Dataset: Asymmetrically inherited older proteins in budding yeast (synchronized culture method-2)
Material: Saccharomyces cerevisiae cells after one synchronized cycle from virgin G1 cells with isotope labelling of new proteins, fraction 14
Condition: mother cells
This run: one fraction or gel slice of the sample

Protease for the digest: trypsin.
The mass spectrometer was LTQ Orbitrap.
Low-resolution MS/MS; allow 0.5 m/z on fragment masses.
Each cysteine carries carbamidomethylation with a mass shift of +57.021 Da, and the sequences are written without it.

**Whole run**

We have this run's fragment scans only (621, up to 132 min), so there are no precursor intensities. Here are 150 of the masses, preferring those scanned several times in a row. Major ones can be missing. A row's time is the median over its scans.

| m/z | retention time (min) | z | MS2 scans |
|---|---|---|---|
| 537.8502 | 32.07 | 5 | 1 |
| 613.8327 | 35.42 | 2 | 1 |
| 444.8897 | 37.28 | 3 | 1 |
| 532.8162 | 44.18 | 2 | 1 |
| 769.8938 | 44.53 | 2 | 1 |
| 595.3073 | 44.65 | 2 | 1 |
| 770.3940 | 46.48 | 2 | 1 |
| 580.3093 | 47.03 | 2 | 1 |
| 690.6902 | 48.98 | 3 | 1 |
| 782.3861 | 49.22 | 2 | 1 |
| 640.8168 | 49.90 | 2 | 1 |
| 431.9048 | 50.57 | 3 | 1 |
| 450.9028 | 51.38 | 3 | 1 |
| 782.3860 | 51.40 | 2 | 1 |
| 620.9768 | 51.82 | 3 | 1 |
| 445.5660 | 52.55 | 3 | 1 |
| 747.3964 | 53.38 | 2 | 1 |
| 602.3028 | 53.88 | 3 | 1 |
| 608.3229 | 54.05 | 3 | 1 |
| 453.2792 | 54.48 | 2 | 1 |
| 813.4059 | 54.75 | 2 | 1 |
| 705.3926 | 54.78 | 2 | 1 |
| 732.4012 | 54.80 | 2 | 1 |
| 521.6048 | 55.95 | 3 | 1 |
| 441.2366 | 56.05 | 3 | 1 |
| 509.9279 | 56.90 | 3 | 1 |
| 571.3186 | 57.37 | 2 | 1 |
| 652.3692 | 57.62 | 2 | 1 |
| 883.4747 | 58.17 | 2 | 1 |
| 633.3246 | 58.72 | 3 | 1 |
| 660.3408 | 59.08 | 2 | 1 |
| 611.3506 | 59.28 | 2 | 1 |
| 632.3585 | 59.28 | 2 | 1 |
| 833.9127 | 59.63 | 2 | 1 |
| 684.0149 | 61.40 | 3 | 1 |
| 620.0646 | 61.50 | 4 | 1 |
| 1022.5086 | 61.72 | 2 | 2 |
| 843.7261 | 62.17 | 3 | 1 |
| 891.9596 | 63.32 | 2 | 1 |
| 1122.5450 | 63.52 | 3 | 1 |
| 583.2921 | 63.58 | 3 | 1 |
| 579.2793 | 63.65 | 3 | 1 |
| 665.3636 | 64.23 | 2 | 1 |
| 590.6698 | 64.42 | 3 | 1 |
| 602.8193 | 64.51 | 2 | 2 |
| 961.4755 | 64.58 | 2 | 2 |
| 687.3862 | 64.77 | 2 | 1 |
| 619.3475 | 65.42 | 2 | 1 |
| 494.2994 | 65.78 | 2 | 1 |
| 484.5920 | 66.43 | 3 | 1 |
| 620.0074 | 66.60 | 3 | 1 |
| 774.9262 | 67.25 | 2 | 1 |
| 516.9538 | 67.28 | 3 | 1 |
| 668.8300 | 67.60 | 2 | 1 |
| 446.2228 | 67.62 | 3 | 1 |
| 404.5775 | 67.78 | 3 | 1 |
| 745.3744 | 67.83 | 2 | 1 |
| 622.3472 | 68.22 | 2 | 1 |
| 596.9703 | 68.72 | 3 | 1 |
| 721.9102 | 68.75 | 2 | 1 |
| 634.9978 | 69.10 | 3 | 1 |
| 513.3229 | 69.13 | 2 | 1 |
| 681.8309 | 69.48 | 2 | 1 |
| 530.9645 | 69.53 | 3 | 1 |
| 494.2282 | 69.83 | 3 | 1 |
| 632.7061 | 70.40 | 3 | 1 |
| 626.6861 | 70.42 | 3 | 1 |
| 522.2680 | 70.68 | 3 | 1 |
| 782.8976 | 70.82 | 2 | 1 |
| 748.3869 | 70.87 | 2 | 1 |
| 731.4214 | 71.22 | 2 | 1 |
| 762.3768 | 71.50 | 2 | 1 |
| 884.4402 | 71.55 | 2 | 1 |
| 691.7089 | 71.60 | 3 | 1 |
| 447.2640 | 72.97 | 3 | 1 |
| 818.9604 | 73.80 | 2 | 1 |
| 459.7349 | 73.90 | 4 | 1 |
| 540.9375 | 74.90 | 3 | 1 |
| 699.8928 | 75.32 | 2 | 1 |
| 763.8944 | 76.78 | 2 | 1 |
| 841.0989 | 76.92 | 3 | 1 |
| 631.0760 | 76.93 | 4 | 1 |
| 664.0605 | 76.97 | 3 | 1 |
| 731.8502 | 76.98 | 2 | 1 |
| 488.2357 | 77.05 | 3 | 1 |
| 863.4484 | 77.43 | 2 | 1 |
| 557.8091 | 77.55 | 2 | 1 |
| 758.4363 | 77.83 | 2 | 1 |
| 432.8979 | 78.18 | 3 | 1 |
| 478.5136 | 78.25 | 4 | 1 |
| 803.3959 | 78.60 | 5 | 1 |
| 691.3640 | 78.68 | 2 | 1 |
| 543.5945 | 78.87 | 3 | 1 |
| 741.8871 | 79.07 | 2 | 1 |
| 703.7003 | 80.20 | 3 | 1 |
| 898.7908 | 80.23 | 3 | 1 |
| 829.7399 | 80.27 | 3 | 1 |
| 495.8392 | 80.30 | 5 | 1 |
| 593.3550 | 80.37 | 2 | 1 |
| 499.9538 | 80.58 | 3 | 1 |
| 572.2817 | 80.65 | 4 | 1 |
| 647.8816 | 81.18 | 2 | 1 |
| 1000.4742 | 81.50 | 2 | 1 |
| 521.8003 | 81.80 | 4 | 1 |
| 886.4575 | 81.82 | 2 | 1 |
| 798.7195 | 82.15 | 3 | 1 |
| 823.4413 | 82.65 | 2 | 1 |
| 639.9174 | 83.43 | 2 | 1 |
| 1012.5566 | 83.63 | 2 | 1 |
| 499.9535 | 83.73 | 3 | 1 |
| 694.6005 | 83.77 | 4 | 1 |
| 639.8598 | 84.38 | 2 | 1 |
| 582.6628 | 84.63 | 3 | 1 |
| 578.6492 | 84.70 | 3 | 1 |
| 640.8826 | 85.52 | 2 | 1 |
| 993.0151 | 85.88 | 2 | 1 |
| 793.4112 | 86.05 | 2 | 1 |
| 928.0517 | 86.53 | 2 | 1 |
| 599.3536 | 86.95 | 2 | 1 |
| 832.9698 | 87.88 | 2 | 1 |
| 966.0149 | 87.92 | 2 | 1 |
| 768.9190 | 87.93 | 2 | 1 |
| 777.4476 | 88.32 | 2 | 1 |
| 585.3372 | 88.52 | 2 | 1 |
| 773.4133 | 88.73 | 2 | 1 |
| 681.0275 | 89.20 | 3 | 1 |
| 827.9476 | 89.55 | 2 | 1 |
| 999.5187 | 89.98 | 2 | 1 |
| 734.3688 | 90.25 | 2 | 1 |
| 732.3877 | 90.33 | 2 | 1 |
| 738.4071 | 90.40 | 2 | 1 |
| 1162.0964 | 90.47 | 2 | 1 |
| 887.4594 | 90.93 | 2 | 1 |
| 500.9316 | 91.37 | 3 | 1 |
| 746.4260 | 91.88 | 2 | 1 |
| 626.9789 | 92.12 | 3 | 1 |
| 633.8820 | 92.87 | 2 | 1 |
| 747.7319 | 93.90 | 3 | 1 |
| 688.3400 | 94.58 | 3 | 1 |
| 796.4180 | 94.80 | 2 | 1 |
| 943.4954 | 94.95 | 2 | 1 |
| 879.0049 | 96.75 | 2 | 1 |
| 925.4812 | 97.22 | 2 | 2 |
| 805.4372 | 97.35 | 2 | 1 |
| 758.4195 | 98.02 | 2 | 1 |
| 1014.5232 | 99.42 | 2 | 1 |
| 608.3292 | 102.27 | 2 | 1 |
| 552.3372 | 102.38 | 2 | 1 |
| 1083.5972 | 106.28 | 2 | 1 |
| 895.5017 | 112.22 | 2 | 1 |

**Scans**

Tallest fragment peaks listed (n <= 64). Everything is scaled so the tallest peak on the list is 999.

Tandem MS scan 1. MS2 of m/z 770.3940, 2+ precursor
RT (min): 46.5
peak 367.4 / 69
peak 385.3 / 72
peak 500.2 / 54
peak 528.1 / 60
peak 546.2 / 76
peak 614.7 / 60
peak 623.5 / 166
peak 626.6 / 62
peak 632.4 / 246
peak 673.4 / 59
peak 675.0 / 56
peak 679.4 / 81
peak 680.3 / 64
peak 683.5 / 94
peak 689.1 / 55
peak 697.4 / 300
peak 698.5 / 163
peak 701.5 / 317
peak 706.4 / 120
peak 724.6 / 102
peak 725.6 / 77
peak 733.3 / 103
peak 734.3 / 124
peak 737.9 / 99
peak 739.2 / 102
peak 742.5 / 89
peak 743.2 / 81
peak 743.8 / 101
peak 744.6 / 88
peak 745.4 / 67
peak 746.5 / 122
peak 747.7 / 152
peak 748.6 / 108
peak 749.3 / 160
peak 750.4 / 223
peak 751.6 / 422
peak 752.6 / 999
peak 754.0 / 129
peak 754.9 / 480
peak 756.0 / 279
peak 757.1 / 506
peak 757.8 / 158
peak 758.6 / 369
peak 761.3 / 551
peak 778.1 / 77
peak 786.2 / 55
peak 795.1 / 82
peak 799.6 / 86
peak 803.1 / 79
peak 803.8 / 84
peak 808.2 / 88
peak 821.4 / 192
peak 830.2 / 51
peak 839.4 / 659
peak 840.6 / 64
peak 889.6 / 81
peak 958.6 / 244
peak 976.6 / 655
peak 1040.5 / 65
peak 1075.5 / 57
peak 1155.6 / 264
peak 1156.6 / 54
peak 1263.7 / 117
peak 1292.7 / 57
Candidate sequences: {"YISTVHPEIDHTK": "99%"}
Protein: Threonine dehydratase, mitochondrial (ILV1, P00927)
Explained peaks: 367.4: y3-H2O; 385.3: y3; 500.2: y4; 546.2: b5-H2O; 632.4: y11 2+; 673.4: a6; 683.5: b6-H2O; 689.1: y12 2+; 697.4: b12 2+; 701.5: b6; 742.5: y6; 761.3: precursor-H2O 2+; 821.4: y7-H2O; 839.4: y7; 840.6: y7 iso1; 958.6: y8-H2O; 976.6: y8; 1040.5: b9; 1075.5: y9; 1155.6: b10; 1156.6: b10 iso1; 1263.7: y11; 1292.7: b11

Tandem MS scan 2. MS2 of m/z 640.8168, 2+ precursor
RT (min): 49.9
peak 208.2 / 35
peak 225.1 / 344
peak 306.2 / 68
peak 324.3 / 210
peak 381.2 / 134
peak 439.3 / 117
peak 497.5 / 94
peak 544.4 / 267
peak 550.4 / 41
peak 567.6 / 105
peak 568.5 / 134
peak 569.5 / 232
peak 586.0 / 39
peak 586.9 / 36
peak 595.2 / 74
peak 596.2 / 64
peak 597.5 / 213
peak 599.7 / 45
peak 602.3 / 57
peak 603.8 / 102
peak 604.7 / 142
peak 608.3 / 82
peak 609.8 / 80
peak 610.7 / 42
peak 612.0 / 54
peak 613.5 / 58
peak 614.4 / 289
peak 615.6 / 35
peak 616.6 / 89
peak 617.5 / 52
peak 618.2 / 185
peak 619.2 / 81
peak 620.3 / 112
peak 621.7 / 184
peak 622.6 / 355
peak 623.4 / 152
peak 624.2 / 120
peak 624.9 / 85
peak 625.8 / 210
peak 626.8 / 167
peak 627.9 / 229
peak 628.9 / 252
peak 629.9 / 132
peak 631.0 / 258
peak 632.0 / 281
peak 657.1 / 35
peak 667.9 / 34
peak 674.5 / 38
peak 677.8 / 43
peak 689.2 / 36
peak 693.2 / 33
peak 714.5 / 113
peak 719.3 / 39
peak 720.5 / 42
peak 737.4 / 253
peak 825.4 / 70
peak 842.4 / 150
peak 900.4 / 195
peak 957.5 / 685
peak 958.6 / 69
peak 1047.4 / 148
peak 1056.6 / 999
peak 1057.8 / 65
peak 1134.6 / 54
Candidate sequences: {"SHVDQAVYFSK": "99%"}
Protein: Nucleoporin NUP133 (NUP133, P36161)
Explained peaks: 225.1: b2; 306.2: b3-H2O; 324.3: b3; 381.2: y3; 439.3: b4; 544.4: y4; 550.4: b5-NH3; 597.5: y10 2+; 620.3: b6-H2O; 632.0: precursor-H2O 2+; 714.5: y6; 719.3: b7-H2O; 720.5: b7-NH3; 737.4: b7; 825.4: y7-NH3; 842.4: y7; 900.4: b8; 957.5: y8; 958.6: y8 iso1; 1047.4: b9; 1056.6: y9; 1057.8: y9 iso1; 1134.6: b10

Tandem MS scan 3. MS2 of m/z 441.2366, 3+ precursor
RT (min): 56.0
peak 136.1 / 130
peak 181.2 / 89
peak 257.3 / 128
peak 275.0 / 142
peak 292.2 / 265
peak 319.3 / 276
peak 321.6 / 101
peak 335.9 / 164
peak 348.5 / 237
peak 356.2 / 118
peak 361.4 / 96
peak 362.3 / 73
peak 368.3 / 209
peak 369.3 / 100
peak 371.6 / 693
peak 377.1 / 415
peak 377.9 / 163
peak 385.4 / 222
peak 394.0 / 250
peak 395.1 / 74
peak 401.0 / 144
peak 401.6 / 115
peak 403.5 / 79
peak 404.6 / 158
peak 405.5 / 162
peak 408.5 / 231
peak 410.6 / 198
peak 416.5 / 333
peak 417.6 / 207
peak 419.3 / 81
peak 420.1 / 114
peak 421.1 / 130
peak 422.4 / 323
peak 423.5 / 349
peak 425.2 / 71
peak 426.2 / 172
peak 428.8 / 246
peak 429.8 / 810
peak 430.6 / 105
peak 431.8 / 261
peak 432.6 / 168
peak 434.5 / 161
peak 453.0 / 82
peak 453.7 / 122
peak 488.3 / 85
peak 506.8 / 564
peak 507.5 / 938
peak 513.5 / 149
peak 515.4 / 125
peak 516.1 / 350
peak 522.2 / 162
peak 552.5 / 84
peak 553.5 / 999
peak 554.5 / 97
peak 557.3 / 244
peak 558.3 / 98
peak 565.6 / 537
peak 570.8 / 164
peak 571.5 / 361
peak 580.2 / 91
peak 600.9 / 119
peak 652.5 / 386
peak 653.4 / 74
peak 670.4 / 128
Candidate sequences: {"YQQHIVDLSGR(+6)": "95%"}
Protein: Ribosome assembly protein 1 (RIA1, P53893)
Explained peaks: 136.1: imm. Y; 181.2: y1; 292.2: b2; 335.9: b5 2+; 385.4: b6 2+; 420.1: b3; 516.1: y9 2+; 553.5: y5; 554.5: y5 iso1; 557.3: b4; 558.3: b4 iso1; 571.5: b10 2+; 652.5: y6; 653.4: y6 iso1; 670.4: b5

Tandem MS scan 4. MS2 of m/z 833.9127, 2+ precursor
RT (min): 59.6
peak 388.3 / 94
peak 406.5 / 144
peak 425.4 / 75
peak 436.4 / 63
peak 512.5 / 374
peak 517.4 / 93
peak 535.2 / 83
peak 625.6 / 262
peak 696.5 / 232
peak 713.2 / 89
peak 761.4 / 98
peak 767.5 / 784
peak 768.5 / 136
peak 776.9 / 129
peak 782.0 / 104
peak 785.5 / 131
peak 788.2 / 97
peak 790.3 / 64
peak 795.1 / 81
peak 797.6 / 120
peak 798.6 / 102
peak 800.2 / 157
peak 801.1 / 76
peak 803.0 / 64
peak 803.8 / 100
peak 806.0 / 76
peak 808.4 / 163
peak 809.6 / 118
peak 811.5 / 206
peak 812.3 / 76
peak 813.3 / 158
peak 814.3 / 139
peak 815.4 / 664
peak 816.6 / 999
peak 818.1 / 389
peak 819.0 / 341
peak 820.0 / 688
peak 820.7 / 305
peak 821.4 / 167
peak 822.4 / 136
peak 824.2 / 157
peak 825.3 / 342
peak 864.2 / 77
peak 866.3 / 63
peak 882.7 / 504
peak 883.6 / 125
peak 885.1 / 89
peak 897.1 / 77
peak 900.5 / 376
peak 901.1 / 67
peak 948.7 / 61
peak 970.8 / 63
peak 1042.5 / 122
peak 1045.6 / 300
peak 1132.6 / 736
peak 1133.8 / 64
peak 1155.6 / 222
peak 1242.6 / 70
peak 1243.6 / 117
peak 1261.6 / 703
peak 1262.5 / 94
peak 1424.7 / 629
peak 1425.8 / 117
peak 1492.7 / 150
Candidate sequences: {"NKYESYDAALSLHR": "99%"}
Protein: Fatty acid synthase subunit alpha (FAS2, P19097)
Explained peaks: 388.3: b3-H2O; 425.4: y3; 512.5: y4; 517.4: b4-H2O; 535.2: b4; 625.6: y5; 696.5: y6; 713.2: y12 2+; 767.5: y7; 768.5: y7 iso1; 776.9: y13 2+; 785.5: b6; 825.3: precursor-H2O 2+; 882.7: y8; 883.6: y8 iso1; 900.5: b7; 1042.5: b9; 1045.6: y9; 1132.6: y10; 1133.8: y10 iso1; 1155.6: b10; 1242.6: b11; 1243.6: y11-H2O; 1261.6: y11; 1262.5: y11 iso1; 1424.7: y12; 1425.8: y12 iso1; 1492.7: b13

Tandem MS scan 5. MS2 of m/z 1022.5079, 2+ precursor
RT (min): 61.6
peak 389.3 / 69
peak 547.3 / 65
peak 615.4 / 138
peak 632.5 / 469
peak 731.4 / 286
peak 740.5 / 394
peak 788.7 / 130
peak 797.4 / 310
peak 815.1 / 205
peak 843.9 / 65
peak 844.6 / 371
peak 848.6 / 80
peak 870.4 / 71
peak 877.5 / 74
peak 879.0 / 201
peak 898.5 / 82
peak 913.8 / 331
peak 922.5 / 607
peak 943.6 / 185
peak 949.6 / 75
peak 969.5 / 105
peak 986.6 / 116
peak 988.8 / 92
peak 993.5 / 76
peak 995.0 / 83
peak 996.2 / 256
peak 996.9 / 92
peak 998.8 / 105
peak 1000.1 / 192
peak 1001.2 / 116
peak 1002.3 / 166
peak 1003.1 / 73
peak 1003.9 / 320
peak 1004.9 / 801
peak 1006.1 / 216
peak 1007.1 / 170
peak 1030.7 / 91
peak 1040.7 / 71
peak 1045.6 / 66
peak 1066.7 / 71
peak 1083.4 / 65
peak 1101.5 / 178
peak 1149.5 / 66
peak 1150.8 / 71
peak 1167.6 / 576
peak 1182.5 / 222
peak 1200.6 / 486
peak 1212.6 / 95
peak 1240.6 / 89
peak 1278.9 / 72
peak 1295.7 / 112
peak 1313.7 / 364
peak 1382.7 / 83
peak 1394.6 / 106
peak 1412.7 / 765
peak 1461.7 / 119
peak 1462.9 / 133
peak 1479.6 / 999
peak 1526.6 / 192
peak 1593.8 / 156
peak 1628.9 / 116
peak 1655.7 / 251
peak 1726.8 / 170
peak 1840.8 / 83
Candidate sequences: {"SISYNPSQHSVLVNEANGK": "99%"}
Protein: Coatomer subunit alpha (COP1, P53622)
Explained peaks: 389.3: y4; 547.3: b5-H2O; 615.4: y6-NH3; 632.5: y6; 731.4: y7; 740.5: y14 2+; 797.4: y15 2+; 844.6: y8; 877.5: b8; 879.0: y16 2+; 922.5: y17 2+; 943.6: y9; 949.6: b18 2+; 1030.7: y10; 1083.4: b10-H2O; 1101.5: b10; 1149.5: y11-H2O; 1167.6: y11; 1182.5: b11-H2O; 1200.6: b11; 1295.7: y12; 1313.7: b12; 1382.7: y13; 1412.7: b13; 1479.6: y14; 1593.8: y15; 1655.7: b15; 1726.8: b16; 1840.8: b17

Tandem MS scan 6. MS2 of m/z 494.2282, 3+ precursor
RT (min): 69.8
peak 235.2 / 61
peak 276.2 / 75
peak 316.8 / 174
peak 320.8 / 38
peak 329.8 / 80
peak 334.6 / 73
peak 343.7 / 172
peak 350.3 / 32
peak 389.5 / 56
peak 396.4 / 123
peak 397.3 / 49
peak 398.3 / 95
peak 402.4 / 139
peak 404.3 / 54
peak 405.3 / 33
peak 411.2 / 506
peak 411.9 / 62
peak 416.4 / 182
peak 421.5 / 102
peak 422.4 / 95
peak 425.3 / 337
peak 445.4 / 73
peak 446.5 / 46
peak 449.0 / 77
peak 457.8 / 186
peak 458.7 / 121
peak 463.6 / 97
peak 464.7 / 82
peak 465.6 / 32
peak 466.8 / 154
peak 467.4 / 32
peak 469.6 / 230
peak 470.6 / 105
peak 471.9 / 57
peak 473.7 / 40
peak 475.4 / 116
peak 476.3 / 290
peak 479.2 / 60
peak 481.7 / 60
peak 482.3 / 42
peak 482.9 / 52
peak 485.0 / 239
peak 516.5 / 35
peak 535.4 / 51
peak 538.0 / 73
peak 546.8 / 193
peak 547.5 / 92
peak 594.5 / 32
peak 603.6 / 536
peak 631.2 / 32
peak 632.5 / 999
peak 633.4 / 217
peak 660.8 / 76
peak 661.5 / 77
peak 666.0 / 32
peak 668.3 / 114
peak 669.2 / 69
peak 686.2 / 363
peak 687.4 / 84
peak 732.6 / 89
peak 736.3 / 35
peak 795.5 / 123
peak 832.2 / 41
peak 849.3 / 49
Candidate sequences: {"CDICHYPIQFK": "99%"}
Protein: ERAD-associated E3 ubiquitin-protein ligase DOA10 (SSM4, P40318)
Explained peaks: 316.8: y5 2+; 343.7: b5 2+; 398.3: y6 2+; 416.4: b6-H2O 2+; 425.3: b6 2+; 466.8: y7 2+; 535.4: y4; 546.8: y8 2+; 603.6: y9 2+; 632.5: y5; 633.4: y5 iso1; 660.8: y10 2+; 686.2: b5; 687.4: b5 iso1; 795.5: y6; 849.3: b6

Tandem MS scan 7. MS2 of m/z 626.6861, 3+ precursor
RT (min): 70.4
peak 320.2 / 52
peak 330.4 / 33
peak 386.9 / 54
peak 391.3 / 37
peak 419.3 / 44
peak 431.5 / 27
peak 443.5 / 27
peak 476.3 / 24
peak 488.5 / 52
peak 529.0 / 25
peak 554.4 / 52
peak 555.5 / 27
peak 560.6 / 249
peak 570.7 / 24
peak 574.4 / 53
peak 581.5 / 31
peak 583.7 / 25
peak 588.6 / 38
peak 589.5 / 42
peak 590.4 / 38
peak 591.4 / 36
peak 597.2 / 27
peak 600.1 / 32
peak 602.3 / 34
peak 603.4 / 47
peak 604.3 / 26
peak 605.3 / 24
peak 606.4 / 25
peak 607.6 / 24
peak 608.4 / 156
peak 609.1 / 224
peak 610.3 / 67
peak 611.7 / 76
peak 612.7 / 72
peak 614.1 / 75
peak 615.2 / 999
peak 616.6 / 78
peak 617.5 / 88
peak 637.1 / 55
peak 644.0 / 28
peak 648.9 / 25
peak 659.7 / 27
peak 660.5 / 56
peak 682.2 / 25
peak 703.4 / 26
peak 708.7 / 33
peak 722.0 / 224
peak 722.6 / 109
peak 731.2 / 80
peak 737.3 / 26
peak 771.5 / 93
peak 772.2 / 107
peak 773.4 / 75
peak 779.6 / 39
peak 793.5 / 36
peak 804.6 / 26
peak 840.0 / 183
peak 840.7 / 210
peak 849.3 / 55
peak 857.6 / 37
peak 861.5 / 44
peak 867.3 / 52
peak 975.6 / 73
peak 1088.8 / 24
Candidate sequences: {"QAHVGIALLNGTEEGLKK": "99%"}
Protein: Endoplasmic reticulum transmembrane helix translocase (SPF1, P39986)
Explained peaks: 560.6: y16 3+; 574.4: y5; 606.4: b6; 703.4: y6; 722.0: y14 2+; 771.5: y15 2+; 804.6: y7; 840.0: y16 2+; 861.5: y8; 975.6: y9

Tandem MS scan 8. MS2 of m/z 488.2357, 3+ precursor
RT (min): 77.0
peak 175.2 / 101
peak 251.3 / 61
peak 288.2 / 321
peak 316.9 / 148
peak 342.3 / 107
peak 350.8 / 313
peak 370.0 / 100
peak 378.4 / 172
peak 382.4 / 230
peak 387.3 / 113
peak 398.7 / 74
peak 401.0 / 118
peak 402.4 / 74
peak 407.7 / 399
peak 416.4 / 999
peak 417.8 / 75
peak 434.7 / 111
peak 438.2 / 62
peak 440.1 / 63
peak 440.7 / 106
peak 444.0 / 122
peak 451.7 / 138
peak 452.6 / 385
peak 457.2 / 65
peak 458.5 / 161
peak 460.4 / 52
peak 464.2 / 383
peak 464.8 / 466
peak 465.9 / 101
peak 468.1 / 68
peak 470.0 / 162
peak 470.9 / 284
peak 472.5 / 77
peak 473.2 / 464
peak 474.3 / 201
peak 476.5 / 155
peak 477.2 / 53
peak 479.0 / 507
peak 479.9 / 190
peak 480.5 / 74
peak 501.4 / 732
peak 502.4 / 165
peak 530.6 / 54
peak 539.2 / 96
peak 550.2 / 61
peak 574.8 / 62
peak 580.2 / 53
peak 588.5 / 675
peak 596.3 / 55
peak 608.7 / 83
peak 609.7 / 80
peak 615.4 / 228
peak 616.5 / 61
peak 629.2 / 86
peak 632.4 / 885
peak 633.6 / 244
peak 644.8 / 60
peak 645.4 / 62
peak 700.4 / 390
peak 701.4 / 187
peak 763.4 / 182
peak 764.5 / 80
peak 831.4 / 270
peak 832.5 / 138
Candidate sequences: {"SHFEQAMMNVIR": "99%"}
Protein: tRNA (uracil-O(2)-)-methyltransferase (TRM44, Q02648)
Explained peaks: 175.2: y1; 288.2: y2; 316.9: y5 2+; 350.8: b6 2+; 382.4: y6 2+; 387.3: y3; 416.4: b7 2+; 417.8: y7 2+; 501.4: y4; 502.4: y4 iso1; 588.5: b10 2+; 629.2: b5; 632.4: y5; 633.6: y5 iso1; 644.8: b11 2+; 700.4: b6; 701.4: b6 iso1; 763.4: y6; 764.5: y6 iso1; 831.4: b7; 832.5: b7 iso1

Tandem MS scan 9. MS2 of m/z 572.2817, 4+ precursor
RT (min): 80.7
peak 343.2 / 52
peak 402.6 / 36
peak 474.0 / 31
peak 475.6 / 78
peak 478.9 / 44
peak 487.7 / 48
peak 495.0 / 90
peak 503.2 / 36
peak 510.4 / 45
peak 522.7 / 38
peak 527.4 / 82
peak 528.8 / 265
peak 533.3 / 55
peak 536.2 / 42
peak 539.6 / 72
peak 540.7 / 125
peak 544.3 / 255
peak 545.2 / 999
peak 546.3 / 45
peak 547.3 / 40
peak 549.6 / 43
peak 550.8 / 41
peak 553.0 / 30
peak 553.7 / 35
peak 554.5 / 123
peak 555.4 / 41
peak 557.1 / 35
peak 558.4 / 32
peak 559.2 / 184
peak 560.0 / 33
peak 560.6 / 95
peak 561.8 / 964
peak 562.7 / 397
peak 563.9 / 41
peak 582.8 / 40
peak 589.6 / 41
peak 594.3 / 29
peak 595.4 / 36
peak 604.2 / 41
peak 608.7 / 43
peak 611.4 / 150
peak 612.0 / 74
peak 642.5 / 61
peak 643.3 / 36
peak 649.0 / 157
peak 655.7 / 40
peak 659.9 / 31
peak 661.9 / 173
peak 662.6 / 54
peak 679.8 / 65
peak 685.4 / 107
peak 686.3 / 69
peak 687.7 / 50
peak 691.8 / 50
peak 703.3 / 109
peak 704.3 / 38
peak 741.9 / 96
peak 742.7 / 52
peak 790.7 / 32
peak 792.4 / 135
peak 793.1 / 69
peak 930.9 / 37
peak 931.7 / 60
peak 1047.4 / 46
Candidate sequences: {"GGVECTVTCTVGDLHAITPHR(+6)": "99%"}
Protein: Pro-apoptotic serine protease NMA111 (NMA111, P53920)
Explained peaks: 343.2: b4; 495.0: y13 3+; 503.2: b5; 528.8: y14 3+; 561.8: y10 2+ or y15 3+; 604.2: b6; 649.0: y17 3+; 661.9: y12 2+; 703.3: b7; 704.3: b7 iso1; 741.9: y13 2+; 792.4: y14 2+

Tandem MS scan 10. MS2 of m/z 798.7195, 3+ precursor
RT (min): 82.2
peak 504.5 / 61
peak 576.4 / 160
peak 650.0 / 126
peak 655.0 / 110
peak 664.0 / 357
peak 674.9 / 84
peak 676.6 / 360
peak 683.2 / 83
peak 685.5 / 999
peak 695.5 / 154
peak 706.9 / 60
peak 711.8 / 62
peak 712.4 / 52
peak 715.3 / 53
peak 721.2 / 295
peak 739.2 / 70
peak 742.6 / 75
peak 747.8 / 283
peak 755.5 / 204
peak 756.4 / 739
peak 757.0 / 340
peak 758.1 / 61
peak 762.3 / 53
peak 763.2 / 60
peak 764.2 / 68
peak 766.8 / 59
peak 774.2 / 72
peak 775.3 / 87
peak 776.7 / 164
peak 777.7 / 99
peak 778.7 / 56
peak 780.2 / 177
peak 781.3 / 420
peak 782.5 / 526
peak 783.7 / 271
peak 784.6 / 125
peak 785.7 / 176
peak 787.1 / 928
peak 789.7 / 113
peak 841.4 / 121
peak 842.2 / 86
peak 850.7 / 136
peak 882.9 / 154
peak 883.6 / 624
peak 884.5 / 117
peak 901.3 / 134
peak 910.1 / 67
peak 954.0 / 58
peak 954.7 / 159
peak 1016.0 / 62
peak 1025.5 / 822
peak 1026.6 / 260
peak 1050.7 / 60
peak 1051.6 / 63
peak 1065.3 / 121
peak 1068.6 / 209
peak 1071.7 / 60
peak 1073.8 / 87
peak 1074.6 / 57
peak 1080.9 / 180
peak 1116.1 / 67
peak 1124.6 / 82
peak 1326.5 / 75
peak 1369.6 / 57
Candidate sequences: {"FSGGQTHFYPGFNATSLNDVTK(+6)": "90%"}
Protein: SED5-binding protein 2 (SFB2, P53953)
Explained peaks: 655.0: b12-H2O 2+; 664.0: b12 2+; 685.5: y13 2+; 695.5: y6; 715.3: b7; 756.4: b14 2+; 766.8: y14 2+; 782.5: y7; 783.7: y7 iso1; 841.4: b16-H2O 2+; 850.7: b16 2+; 883.6: y8; 884.5: y8 iso1; 954.7: y9; 1025.5: b9; 1026.6: b9 iso1; 1050.7: y10-H2O; 1051.6: y10-NH3; 1068.6: y10; 1080.9: y20 2+; 1326.5: b12; 1369.6: y13

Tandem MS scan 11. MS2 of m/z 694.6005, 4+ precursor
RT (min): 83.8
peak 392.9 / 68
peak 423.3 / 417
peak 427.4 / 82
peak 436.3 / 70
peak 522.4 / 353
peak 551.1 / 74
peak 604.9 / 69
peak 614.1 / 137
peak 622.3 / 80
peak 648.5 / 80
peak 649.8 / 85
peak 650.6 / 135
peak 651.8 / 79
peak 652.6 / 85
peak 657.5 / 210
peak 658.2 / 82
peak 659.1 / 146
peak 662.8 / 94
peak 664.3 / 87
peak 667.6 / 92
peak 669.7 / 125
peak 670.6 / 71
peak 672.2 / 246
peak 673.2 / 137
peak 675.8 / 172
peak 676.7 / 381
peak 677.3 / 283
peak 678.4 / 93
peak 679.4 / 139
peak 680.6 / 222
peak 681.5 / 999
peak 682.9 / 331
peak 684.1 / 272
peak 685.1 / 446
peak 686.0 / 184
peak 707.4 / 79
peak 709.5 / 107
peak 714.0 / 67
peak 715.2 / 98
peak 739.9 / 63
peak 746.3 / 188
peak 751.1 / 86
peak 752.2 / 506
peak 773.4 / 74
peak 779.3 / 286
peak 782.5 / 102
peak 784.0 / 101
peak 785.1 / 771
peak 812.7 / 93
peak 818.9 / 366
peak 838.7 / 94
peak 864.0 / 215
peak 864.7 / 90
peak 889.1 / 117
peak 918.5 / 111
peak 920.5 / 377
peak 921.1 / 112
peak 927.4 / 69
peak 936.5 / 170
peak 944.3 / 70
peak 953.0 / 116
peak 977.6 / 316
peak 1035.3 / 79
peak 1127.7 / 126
Candidate sequences: {"SVRPDQTSQTNVLHYLNDGQVTFR": "99%"}
Protein: DNA-directed RNA polymerase I subunit RPA135 (RPA135, P22138)
Explained peaks: 392.9: b7 2+; 423.3: y3; 436.3: b8 2+; 522.4: y4; 551.1: b10 2+; 648.5: b12-H2O 2+; 650.6: y5; 657.5: b12 2+; 707.4: y6; 714.0: b13 2+; 752.2: b20 3+; 782.5: b14 2+; 785.1: b21 3+; 818.9: b22 3+; 838.7: y14 2+; 864.0: b15 2+ or y22 3+; 889.1: y15 2+; 918.5: y8-H2O; 920.5: b16 2+; 936.5: y8; 953.0: y16 2+; 977.6: b17 2+; 1035.3: b18 2+; 1127.7: b20 2+

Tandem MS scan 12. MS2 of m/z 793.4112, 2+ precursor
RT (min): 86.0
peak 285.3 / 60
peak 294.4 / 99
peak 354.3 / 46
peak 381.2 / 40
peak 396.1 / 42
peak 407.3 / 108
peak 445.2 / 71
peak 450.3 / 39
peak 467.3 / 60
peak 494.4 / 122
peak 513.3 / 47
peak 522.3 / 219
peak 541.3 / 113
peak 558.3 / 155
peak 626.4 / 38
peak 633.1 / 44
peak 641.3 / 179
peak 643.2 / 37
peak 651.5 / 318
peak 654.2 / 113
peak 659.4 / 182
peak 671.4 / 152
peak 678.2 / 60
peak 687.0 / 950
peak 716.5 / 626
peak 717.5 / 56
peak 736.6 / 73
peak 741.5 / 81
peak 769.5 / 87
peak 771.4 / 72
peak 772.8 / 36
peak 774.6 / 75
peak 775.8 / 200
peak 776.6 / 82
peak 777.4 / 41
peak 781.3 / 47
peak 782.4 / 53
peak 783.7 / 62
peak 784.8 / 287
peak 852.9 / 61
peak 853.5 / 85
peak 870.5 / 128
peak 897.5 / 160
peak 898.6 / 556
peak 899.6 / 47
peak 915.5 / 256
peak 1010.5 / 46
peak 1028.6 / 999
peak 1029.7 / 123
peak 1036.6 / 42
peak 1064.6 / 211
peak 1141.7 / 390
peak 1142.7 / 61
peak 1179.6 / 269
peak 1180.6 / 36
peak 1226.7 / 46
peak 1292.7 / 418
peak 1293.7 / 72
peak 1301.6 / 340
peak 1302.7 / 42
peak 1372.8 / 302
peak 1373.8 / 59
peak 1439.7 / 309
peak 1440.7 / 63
Candidate sequences: {"NVACIIQAGHDIFK": "99%"}
Protein: Transcription elongation factor SPT5 (SPT5, P27692)
Explained peaks: 285.3: b3; 294.4: y2; 407.3: y3; 445.2: b4; 522.3: y4; 541.3: b5-NH3; 558.3: b5; 641.3: y5-H2O; 651.5: y11 2+; 654.2: b6-NH3; 659.4: y5; 671.4: b6; 687.0: y12 2+; 716.5: y6; 717.5: y6 iso1; 736.6: y13 2+; 769.5: y7-H2O; 771.4: a7; 782.4: b7-NH3; 784.8: precursor-H2O 2+; 853.5: b8-NH3; 870.5: b8; 897.5: y8-H2O; 915.5: y8; 1010.5: y9-H2O; 1028.6: y9; 1029.7: y9 iso1; 1036.6: a10; 1064.6: b10; 1141.7: y10; 1142.7: y10 iso1; 1179.6: b11; 1180.6: b11 iso1; 1292.7: b12; 1293.7: b12 iso1; 1301.6: y11; 1302.7: y11 iso1; 1372.8: y12; 1373.8: y12 iso1; 1439.7: b13; 1440.7: b13 iso1

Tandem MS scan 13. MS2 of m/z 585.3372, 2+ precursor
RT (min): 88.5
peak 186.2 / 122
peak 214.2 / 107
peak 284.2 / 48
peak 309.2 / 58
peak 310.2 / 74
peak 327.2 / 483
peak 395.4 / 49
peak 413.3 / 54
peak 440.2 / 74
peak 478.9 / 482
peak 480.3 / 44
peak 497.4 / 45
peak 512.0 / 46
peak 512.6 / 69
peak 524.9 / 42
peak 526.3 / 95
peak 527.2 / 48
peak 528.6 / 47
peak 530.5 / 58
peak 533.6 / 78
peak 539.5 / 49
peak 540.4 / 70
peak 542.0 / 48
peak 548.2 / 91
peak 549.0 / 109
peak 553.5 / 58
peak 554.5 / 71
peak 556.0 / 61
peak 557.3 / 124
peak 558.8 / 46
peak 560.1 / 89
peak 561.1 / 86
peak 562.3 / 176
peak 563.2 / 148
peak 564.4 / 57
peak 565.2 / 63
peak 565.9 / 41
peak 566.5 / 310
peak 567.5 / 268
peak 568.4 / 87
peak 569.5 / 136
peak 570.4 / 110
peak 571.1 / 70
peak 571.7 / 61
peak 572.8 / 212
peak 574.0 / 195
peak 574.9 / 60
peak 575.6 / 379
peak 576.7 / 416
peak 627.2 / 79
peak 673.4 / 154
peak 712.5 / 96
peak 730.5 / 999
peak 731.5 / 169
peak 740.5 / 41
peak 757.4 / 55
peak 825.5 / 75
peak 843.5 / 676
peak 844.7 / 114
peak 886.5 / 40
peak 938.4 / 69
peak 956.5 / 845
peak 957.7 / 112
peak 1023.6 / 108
Candidate sequences: {"NVLLGFLEHK": "99%"}
Protein: Golgin IMH1 (IMH1, Q06704)
Explained peaks: 186.2: a2; 214.2: b2; 284.2: y2; 309.2: b3-H2O; 310.2: b3-NH3; 327.2: b3; 413.3: y3; 440.2: b4; 478.9: y8 2+; 480.3: b5-NH3; 497.4: b5; 526.3: y4; 576.7: precursor-H2O 2+; 673.4: y5; 712.5: y6-H2O; 730.5: y6; 731.5: y6 iso1; 740.5: b7-NH3; 757.4: b7; 825.5: y7-H2O; 843.5: y7; 844.7: y7 iso1; 886.5: b8; 956.5: y8; 1023.6: b9

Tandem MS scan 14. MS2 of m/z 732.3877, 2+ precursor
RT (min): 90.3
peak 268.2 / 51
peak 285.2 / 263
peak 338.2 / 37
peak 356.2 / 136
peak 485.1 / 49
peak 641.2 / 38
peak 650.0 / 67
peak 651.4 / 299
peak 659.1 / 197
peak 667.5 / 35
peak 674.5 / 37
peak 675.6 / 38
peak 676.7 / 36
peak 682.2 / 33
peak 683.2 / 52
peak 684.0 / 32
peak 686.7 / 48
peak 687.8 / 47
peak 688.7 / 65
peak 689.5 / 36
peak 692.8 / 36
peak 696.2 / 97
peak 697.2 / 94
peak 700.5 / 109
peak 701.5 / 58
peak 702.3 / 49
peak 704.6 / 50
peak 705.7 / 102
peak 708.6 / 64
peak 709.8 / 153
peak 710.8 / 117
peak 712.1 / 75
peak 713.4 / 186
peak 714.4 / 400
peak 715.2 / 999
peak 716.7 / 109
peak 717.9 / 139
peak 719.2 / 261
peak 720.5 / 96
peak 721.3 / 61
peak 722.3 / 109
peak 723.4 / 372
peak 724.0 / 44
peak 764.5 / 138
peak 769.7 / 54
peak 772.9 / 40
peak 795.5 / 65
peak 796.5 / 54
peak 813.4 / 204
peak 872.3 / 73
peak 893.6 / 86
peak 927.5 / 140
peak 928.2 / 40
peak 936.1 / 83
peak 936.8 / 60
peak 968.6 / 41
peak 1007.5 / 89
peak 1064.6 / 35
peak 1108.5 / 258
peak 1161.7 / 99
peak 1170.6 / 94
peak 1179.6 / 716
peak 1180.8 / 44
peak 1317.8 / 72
Candidate sequences: {"FHATNELPFLFK": "99%"}
Protein: Mannose-6-phosphate isomerase (PMI40, P29952)
Explained peaks: 285.2: b2; 338.2: b3-H2O; 356.2: b3; 651.4: y5; 659.1: y11 2+; 683.2: b6-NH3; 723.4: precursor-H2O 2+; 764.5: y6; 795.5: b7-H2O; 813.4: b7; 893.6: y7; 1007.5: y8; 1108.5: y9; 1161.7: y10-H2O; 1170.6: b10; 1179.6: y10; 1180.8: y10 iso1; 1317.8: b11

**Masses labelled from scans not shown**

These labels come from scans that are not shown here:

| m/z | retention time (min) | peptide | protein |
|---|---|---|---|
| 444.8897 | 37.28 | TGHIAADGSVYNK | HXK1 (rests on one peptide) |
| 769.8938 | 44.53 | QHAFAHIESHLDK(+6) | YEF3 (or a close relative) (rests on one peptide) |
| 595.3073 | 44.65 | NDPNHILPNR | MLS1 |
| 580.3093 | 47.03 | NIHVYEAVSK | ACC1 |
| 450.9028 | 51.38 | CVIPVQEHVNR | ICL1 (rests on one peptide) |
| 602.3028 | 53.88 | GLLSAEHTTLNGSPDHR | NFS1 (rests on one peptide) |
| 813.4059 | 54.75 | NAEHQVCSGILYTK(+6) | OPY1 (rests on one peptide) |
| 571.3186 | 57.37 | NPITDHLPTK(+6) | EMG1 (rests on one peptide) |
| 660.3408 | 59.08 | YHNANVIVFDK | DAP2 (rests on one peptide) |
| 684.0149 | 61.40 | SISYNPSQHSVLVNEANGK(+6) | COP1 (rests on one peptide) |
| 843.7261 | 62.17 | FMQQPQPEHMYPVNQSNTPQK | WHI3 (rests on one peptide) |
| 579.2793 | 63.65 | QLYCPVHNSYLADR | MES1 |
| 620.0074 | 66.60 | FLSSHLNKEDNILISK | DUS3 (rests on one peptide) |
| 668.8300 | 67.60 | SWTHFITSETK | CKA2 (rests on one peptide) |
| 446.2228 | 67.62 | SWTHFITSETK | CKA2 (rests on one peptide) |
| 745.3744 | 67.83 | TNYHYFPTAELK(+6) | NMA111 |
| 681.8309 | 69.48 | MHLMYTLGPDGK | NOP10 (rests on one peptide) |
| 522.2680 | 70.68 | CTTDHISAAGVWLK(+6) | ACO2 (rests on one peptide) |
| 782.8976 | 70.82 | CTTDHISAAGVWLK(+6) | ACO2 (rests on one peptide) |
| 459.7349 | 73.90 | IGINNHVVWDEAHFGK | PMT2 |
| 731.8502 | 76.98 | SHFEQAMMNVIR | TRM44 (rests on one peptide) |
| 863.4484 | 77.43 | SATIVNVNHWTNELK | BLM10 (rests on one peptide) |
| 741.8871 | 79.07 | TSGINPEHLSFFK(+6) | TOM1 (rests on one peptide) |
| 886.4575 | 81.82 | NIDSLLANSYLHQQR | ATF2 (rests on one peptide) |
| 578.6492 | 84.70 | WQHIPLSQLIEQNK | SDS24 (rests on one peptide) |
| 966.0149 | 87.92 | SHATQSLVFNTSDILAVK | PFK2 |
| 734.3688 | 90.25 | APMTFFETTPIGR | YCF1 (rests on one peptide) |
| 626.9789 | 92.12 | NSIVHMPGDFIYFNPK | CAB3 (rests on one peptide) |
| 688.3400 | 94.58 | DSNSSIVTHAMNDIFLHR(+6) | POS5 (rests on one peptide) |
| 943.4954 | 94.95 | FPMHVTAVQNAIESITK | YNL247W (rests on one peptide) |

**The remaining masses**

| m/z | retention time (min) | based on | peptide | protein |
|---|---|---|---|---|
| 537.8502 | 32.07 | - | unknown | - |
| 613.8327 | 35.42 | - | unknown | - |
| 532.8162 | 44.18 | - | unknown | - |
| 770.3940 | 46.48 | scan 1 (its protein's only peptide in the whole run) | YISTVHPEIDHTK | ILV1 (rests on one peptide) |
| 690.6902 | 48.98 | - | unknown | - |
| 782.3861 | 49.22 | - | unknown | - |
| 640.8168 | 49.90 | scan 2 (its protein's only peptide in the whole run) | SHVDQAVYFSK | NUP133 (rests on one peptide) |
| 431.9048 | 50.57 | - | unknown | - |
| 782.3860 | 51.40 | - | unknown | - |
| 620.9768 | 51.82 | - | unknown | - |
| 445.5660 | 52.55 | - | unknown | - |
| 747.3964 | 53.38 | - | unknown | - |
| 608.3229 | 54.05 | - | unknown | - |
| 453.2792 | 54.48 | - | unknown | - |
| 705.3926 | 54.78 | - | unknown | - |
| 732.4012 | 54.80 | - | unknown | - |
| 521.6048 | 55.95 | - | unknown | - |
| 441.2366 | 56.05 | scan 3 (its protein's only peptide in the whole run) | YQQHIVDLSGR(+6) | RIA1 (rests on one peptide) |
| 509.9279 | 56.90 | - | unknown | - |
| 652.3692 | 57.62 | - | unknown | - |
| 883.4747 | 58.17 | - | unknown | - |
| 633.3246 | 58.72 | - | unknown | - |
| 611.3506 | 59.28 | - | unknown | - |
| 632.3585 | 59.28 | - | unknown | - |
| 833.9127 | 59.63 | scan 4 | NKYESYDAALSLHR | FAS2 |
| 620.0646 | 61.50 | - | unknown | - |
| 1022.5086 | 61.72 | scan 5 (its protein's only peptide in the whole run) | SISYNPSQHSVLVNEANGK | COP1 (rests on one peptide) |
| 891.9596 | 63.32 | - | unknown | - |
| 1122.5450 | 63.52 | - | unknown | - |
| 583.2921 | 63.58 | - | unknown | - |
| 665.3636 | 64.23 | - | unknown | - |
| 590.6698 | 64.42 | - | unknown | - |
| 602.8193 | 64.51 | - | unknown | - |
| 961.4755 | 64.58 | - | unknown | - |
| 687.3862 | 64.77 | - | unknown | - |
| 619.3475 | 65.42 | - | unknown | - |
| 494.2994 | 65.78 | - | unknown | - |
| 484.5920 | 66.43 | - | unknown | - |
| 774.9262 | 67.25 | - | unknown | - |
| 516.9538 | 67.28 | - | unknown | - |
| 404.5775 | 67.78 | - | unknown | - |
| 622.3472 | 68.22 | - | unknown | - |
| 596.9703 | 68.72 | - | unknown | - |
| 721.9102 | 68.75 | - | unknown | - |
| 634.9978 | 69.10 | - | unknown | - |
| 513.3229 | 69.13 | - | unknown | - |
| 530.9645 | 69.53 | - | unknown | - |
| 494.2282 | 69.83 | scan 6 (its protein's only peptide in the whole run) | CDICHYPIQFK | SSM4 (rests on one peptide) |
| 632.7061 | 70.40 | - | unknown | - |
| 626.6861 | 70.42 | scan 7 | QAHVGIALLNGTEEGLKK | SPF1 |
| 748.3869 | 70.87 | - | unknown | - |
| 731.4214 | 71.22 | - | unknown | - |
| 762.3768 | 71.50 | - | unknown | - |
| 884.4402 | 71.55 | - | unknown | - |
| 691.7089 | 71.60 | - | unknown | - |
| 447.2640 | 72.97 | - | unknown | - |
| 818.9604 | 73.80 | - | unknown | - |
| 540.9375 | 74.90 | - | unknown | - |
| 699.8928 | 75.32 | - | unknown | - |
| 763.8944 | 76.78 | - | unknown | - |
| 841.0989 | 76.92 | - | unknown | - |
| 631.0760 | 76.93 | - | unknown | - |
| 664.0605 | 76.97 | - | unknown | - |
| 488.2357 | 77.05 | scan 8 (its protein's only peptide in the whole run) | SHFEQAMMNVIR | TRM44 (rests on one peptide) |
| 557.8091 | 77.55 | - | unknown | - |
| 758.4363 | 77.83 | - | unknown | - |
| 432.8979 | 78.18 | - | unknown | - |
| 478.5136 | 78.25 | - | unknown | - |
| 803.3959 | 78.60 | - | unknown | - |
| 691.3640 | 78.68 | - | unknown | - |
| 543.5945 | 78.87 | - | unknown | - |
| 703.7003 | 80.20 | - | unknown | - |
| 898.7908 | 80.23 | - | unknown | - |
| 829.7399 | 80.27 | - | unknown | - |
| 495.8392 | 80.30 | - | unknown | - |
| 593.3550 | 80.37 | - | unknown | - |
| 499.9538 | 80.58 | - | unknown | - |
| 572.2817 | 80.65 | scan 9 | GGVECTVTCTVGDLHAITPHR(+6) | NMA111 |
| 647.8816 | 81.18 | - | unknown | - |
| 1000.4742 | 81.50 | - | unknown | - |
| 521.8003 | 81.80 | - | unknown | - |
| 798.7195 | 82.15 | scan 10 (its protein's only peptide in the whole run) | FSGGQTHFYPGFNATSLNDVTK(+6) | SFB2 (rests on one peptide) |
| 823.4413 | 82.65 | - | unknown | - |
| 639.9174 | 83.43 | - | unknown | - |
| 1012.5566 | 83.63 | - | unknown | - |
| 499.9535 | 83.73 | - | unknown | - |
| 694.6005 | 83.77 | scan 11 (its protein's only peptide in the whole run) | SVRPDQTSQTNVLHYLNDGQVTFR | RPA135 (rests on one peptide) |
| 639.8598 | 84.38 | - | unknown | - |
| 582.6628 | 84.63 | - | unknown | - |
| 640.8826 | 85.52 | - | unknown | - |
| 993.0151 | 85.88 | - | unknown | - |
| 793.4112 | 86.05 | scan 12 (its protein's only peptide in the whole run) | NVACIIQAGHDIFK | SPT5 (rests on one peptide) |
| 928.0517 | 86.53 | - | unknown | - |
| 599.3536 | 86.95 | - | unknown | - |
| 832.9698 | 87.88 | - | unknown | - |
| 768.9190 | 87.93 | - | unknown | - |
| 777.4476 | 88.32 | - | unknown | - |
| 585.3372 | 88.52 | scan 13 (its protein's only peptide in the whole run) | NVLLGFLEHK | IMH1 (rests on one peptide) |
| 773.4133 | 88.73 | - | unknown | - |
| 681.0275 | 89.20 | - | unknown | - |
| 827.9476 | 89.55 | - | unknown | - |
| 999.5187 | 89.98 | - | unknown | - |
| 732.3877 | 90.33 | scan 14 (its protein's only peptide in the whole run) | FHATNELPFLFK | PMI40 (rests on one peptide) |
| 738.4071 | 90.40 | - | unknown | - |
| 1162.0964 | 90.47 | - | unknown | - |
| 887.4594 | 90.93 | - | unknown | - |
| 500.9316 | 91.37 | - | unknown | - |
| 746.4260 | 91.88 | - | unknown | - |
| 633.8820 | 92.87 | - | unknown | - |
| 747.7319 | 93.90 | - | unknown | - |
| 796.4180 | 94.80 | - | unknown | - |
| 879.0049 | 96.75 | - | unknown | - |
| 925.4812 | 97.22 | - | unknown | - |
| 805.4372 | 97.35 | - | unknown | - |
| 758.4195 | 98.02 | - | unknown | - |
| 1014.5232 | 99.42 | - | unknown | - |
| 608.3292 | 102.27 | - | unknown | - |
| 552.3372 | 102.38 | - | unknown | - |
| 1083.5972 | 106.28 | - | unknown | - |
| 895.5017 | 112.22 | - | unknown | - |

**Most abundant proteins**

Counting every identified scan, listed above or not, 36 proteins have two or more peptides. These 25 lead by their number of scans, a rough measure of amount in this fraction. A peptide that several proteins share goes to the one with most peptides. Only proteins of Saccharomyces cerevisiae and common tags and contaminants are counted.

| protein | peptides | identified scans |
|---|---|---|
| Pyruvate kinase 1 (CDC19, P00549) | 5 | 5 |
| Fatty acid synthase subunit alpha (FAS2, P19097) | 4 | 5 |
| Alcohol dehydrogenase 1 (ADH1, P00330) (or a close relative) | 2 | 5 |
| ATP-dependent 6-phosphofructokinase subunit beta (PFK2, P16862) | 3 | 4 |
| Dolichyl-phosphate-mannose--protein mannosyltransferase 2 (PMT2, P31382) | 3 | 4 |
| Elongation factor 1-alpha (TEF1, P02994) | 2 | 4 |
| UTP--glucose-1-phosphate uridylyltransferase (UGP1, P32861) | 2 | 4 |
| Acetyl-CoA carboxylase (ACC1, Q00955) | 3 | 3 |
| Elongation factor 2 (EFT1, P32324) | 3 | 3 |
| Enolase 2 (ENO2, P00925) | 3 | 3 |
| Keratin, type II cytoskeletal 1 (KRT1, P04264, Homo sapiens), a common contaminant | 3 | 3 |
| Pro-apoptotic serine protease NMA111 (NMA111, P53920) | 2 | 3 |
| Large ribosomal subunit protein eL8A (RPL8A, P17076) | 2 | 3 |
| Endoplasmic reticulum transmembrane helix translocase (SPF1, P39986) | 2 | 3 |
| Fructose-bisphosphate aldolase (FBA1, P14540) | 2 | 3 |
| Hexokinase-2 (HXK2, P04807) | 2 | 3 |
| Acetolactate synthase small subunit, mitochondrial (ILV6, P25605) | 2 | 3 |
| Large ribosomal subunit protein uL3 (RPL3, P14126) | 2 | 3 |
| Glutamate--tRNA ligase, cytoplasmic (GUS1, P46655) | 2 | 3 |
| Methionine--tRNA ligase, cytoplasmic (MES1, P00958) | 2 | 3 |
| Phosphoglycerate kinase (PGK1, P00560) | 2 | 3 |
| Ribosome-associated molecular chaperone SSB2 (SSB2, P40150) (or a close relative) | 2 | 2 |
| Malate synthase 1 (MLS1, P30952) | 2 | 2 |
| Histidinol-phosphate aminotransferase (HIS5, P07172) | 2 | 2 |
| Farnesyl pyrophosphate synthase (ERG20, P08524) | 2 | 2 |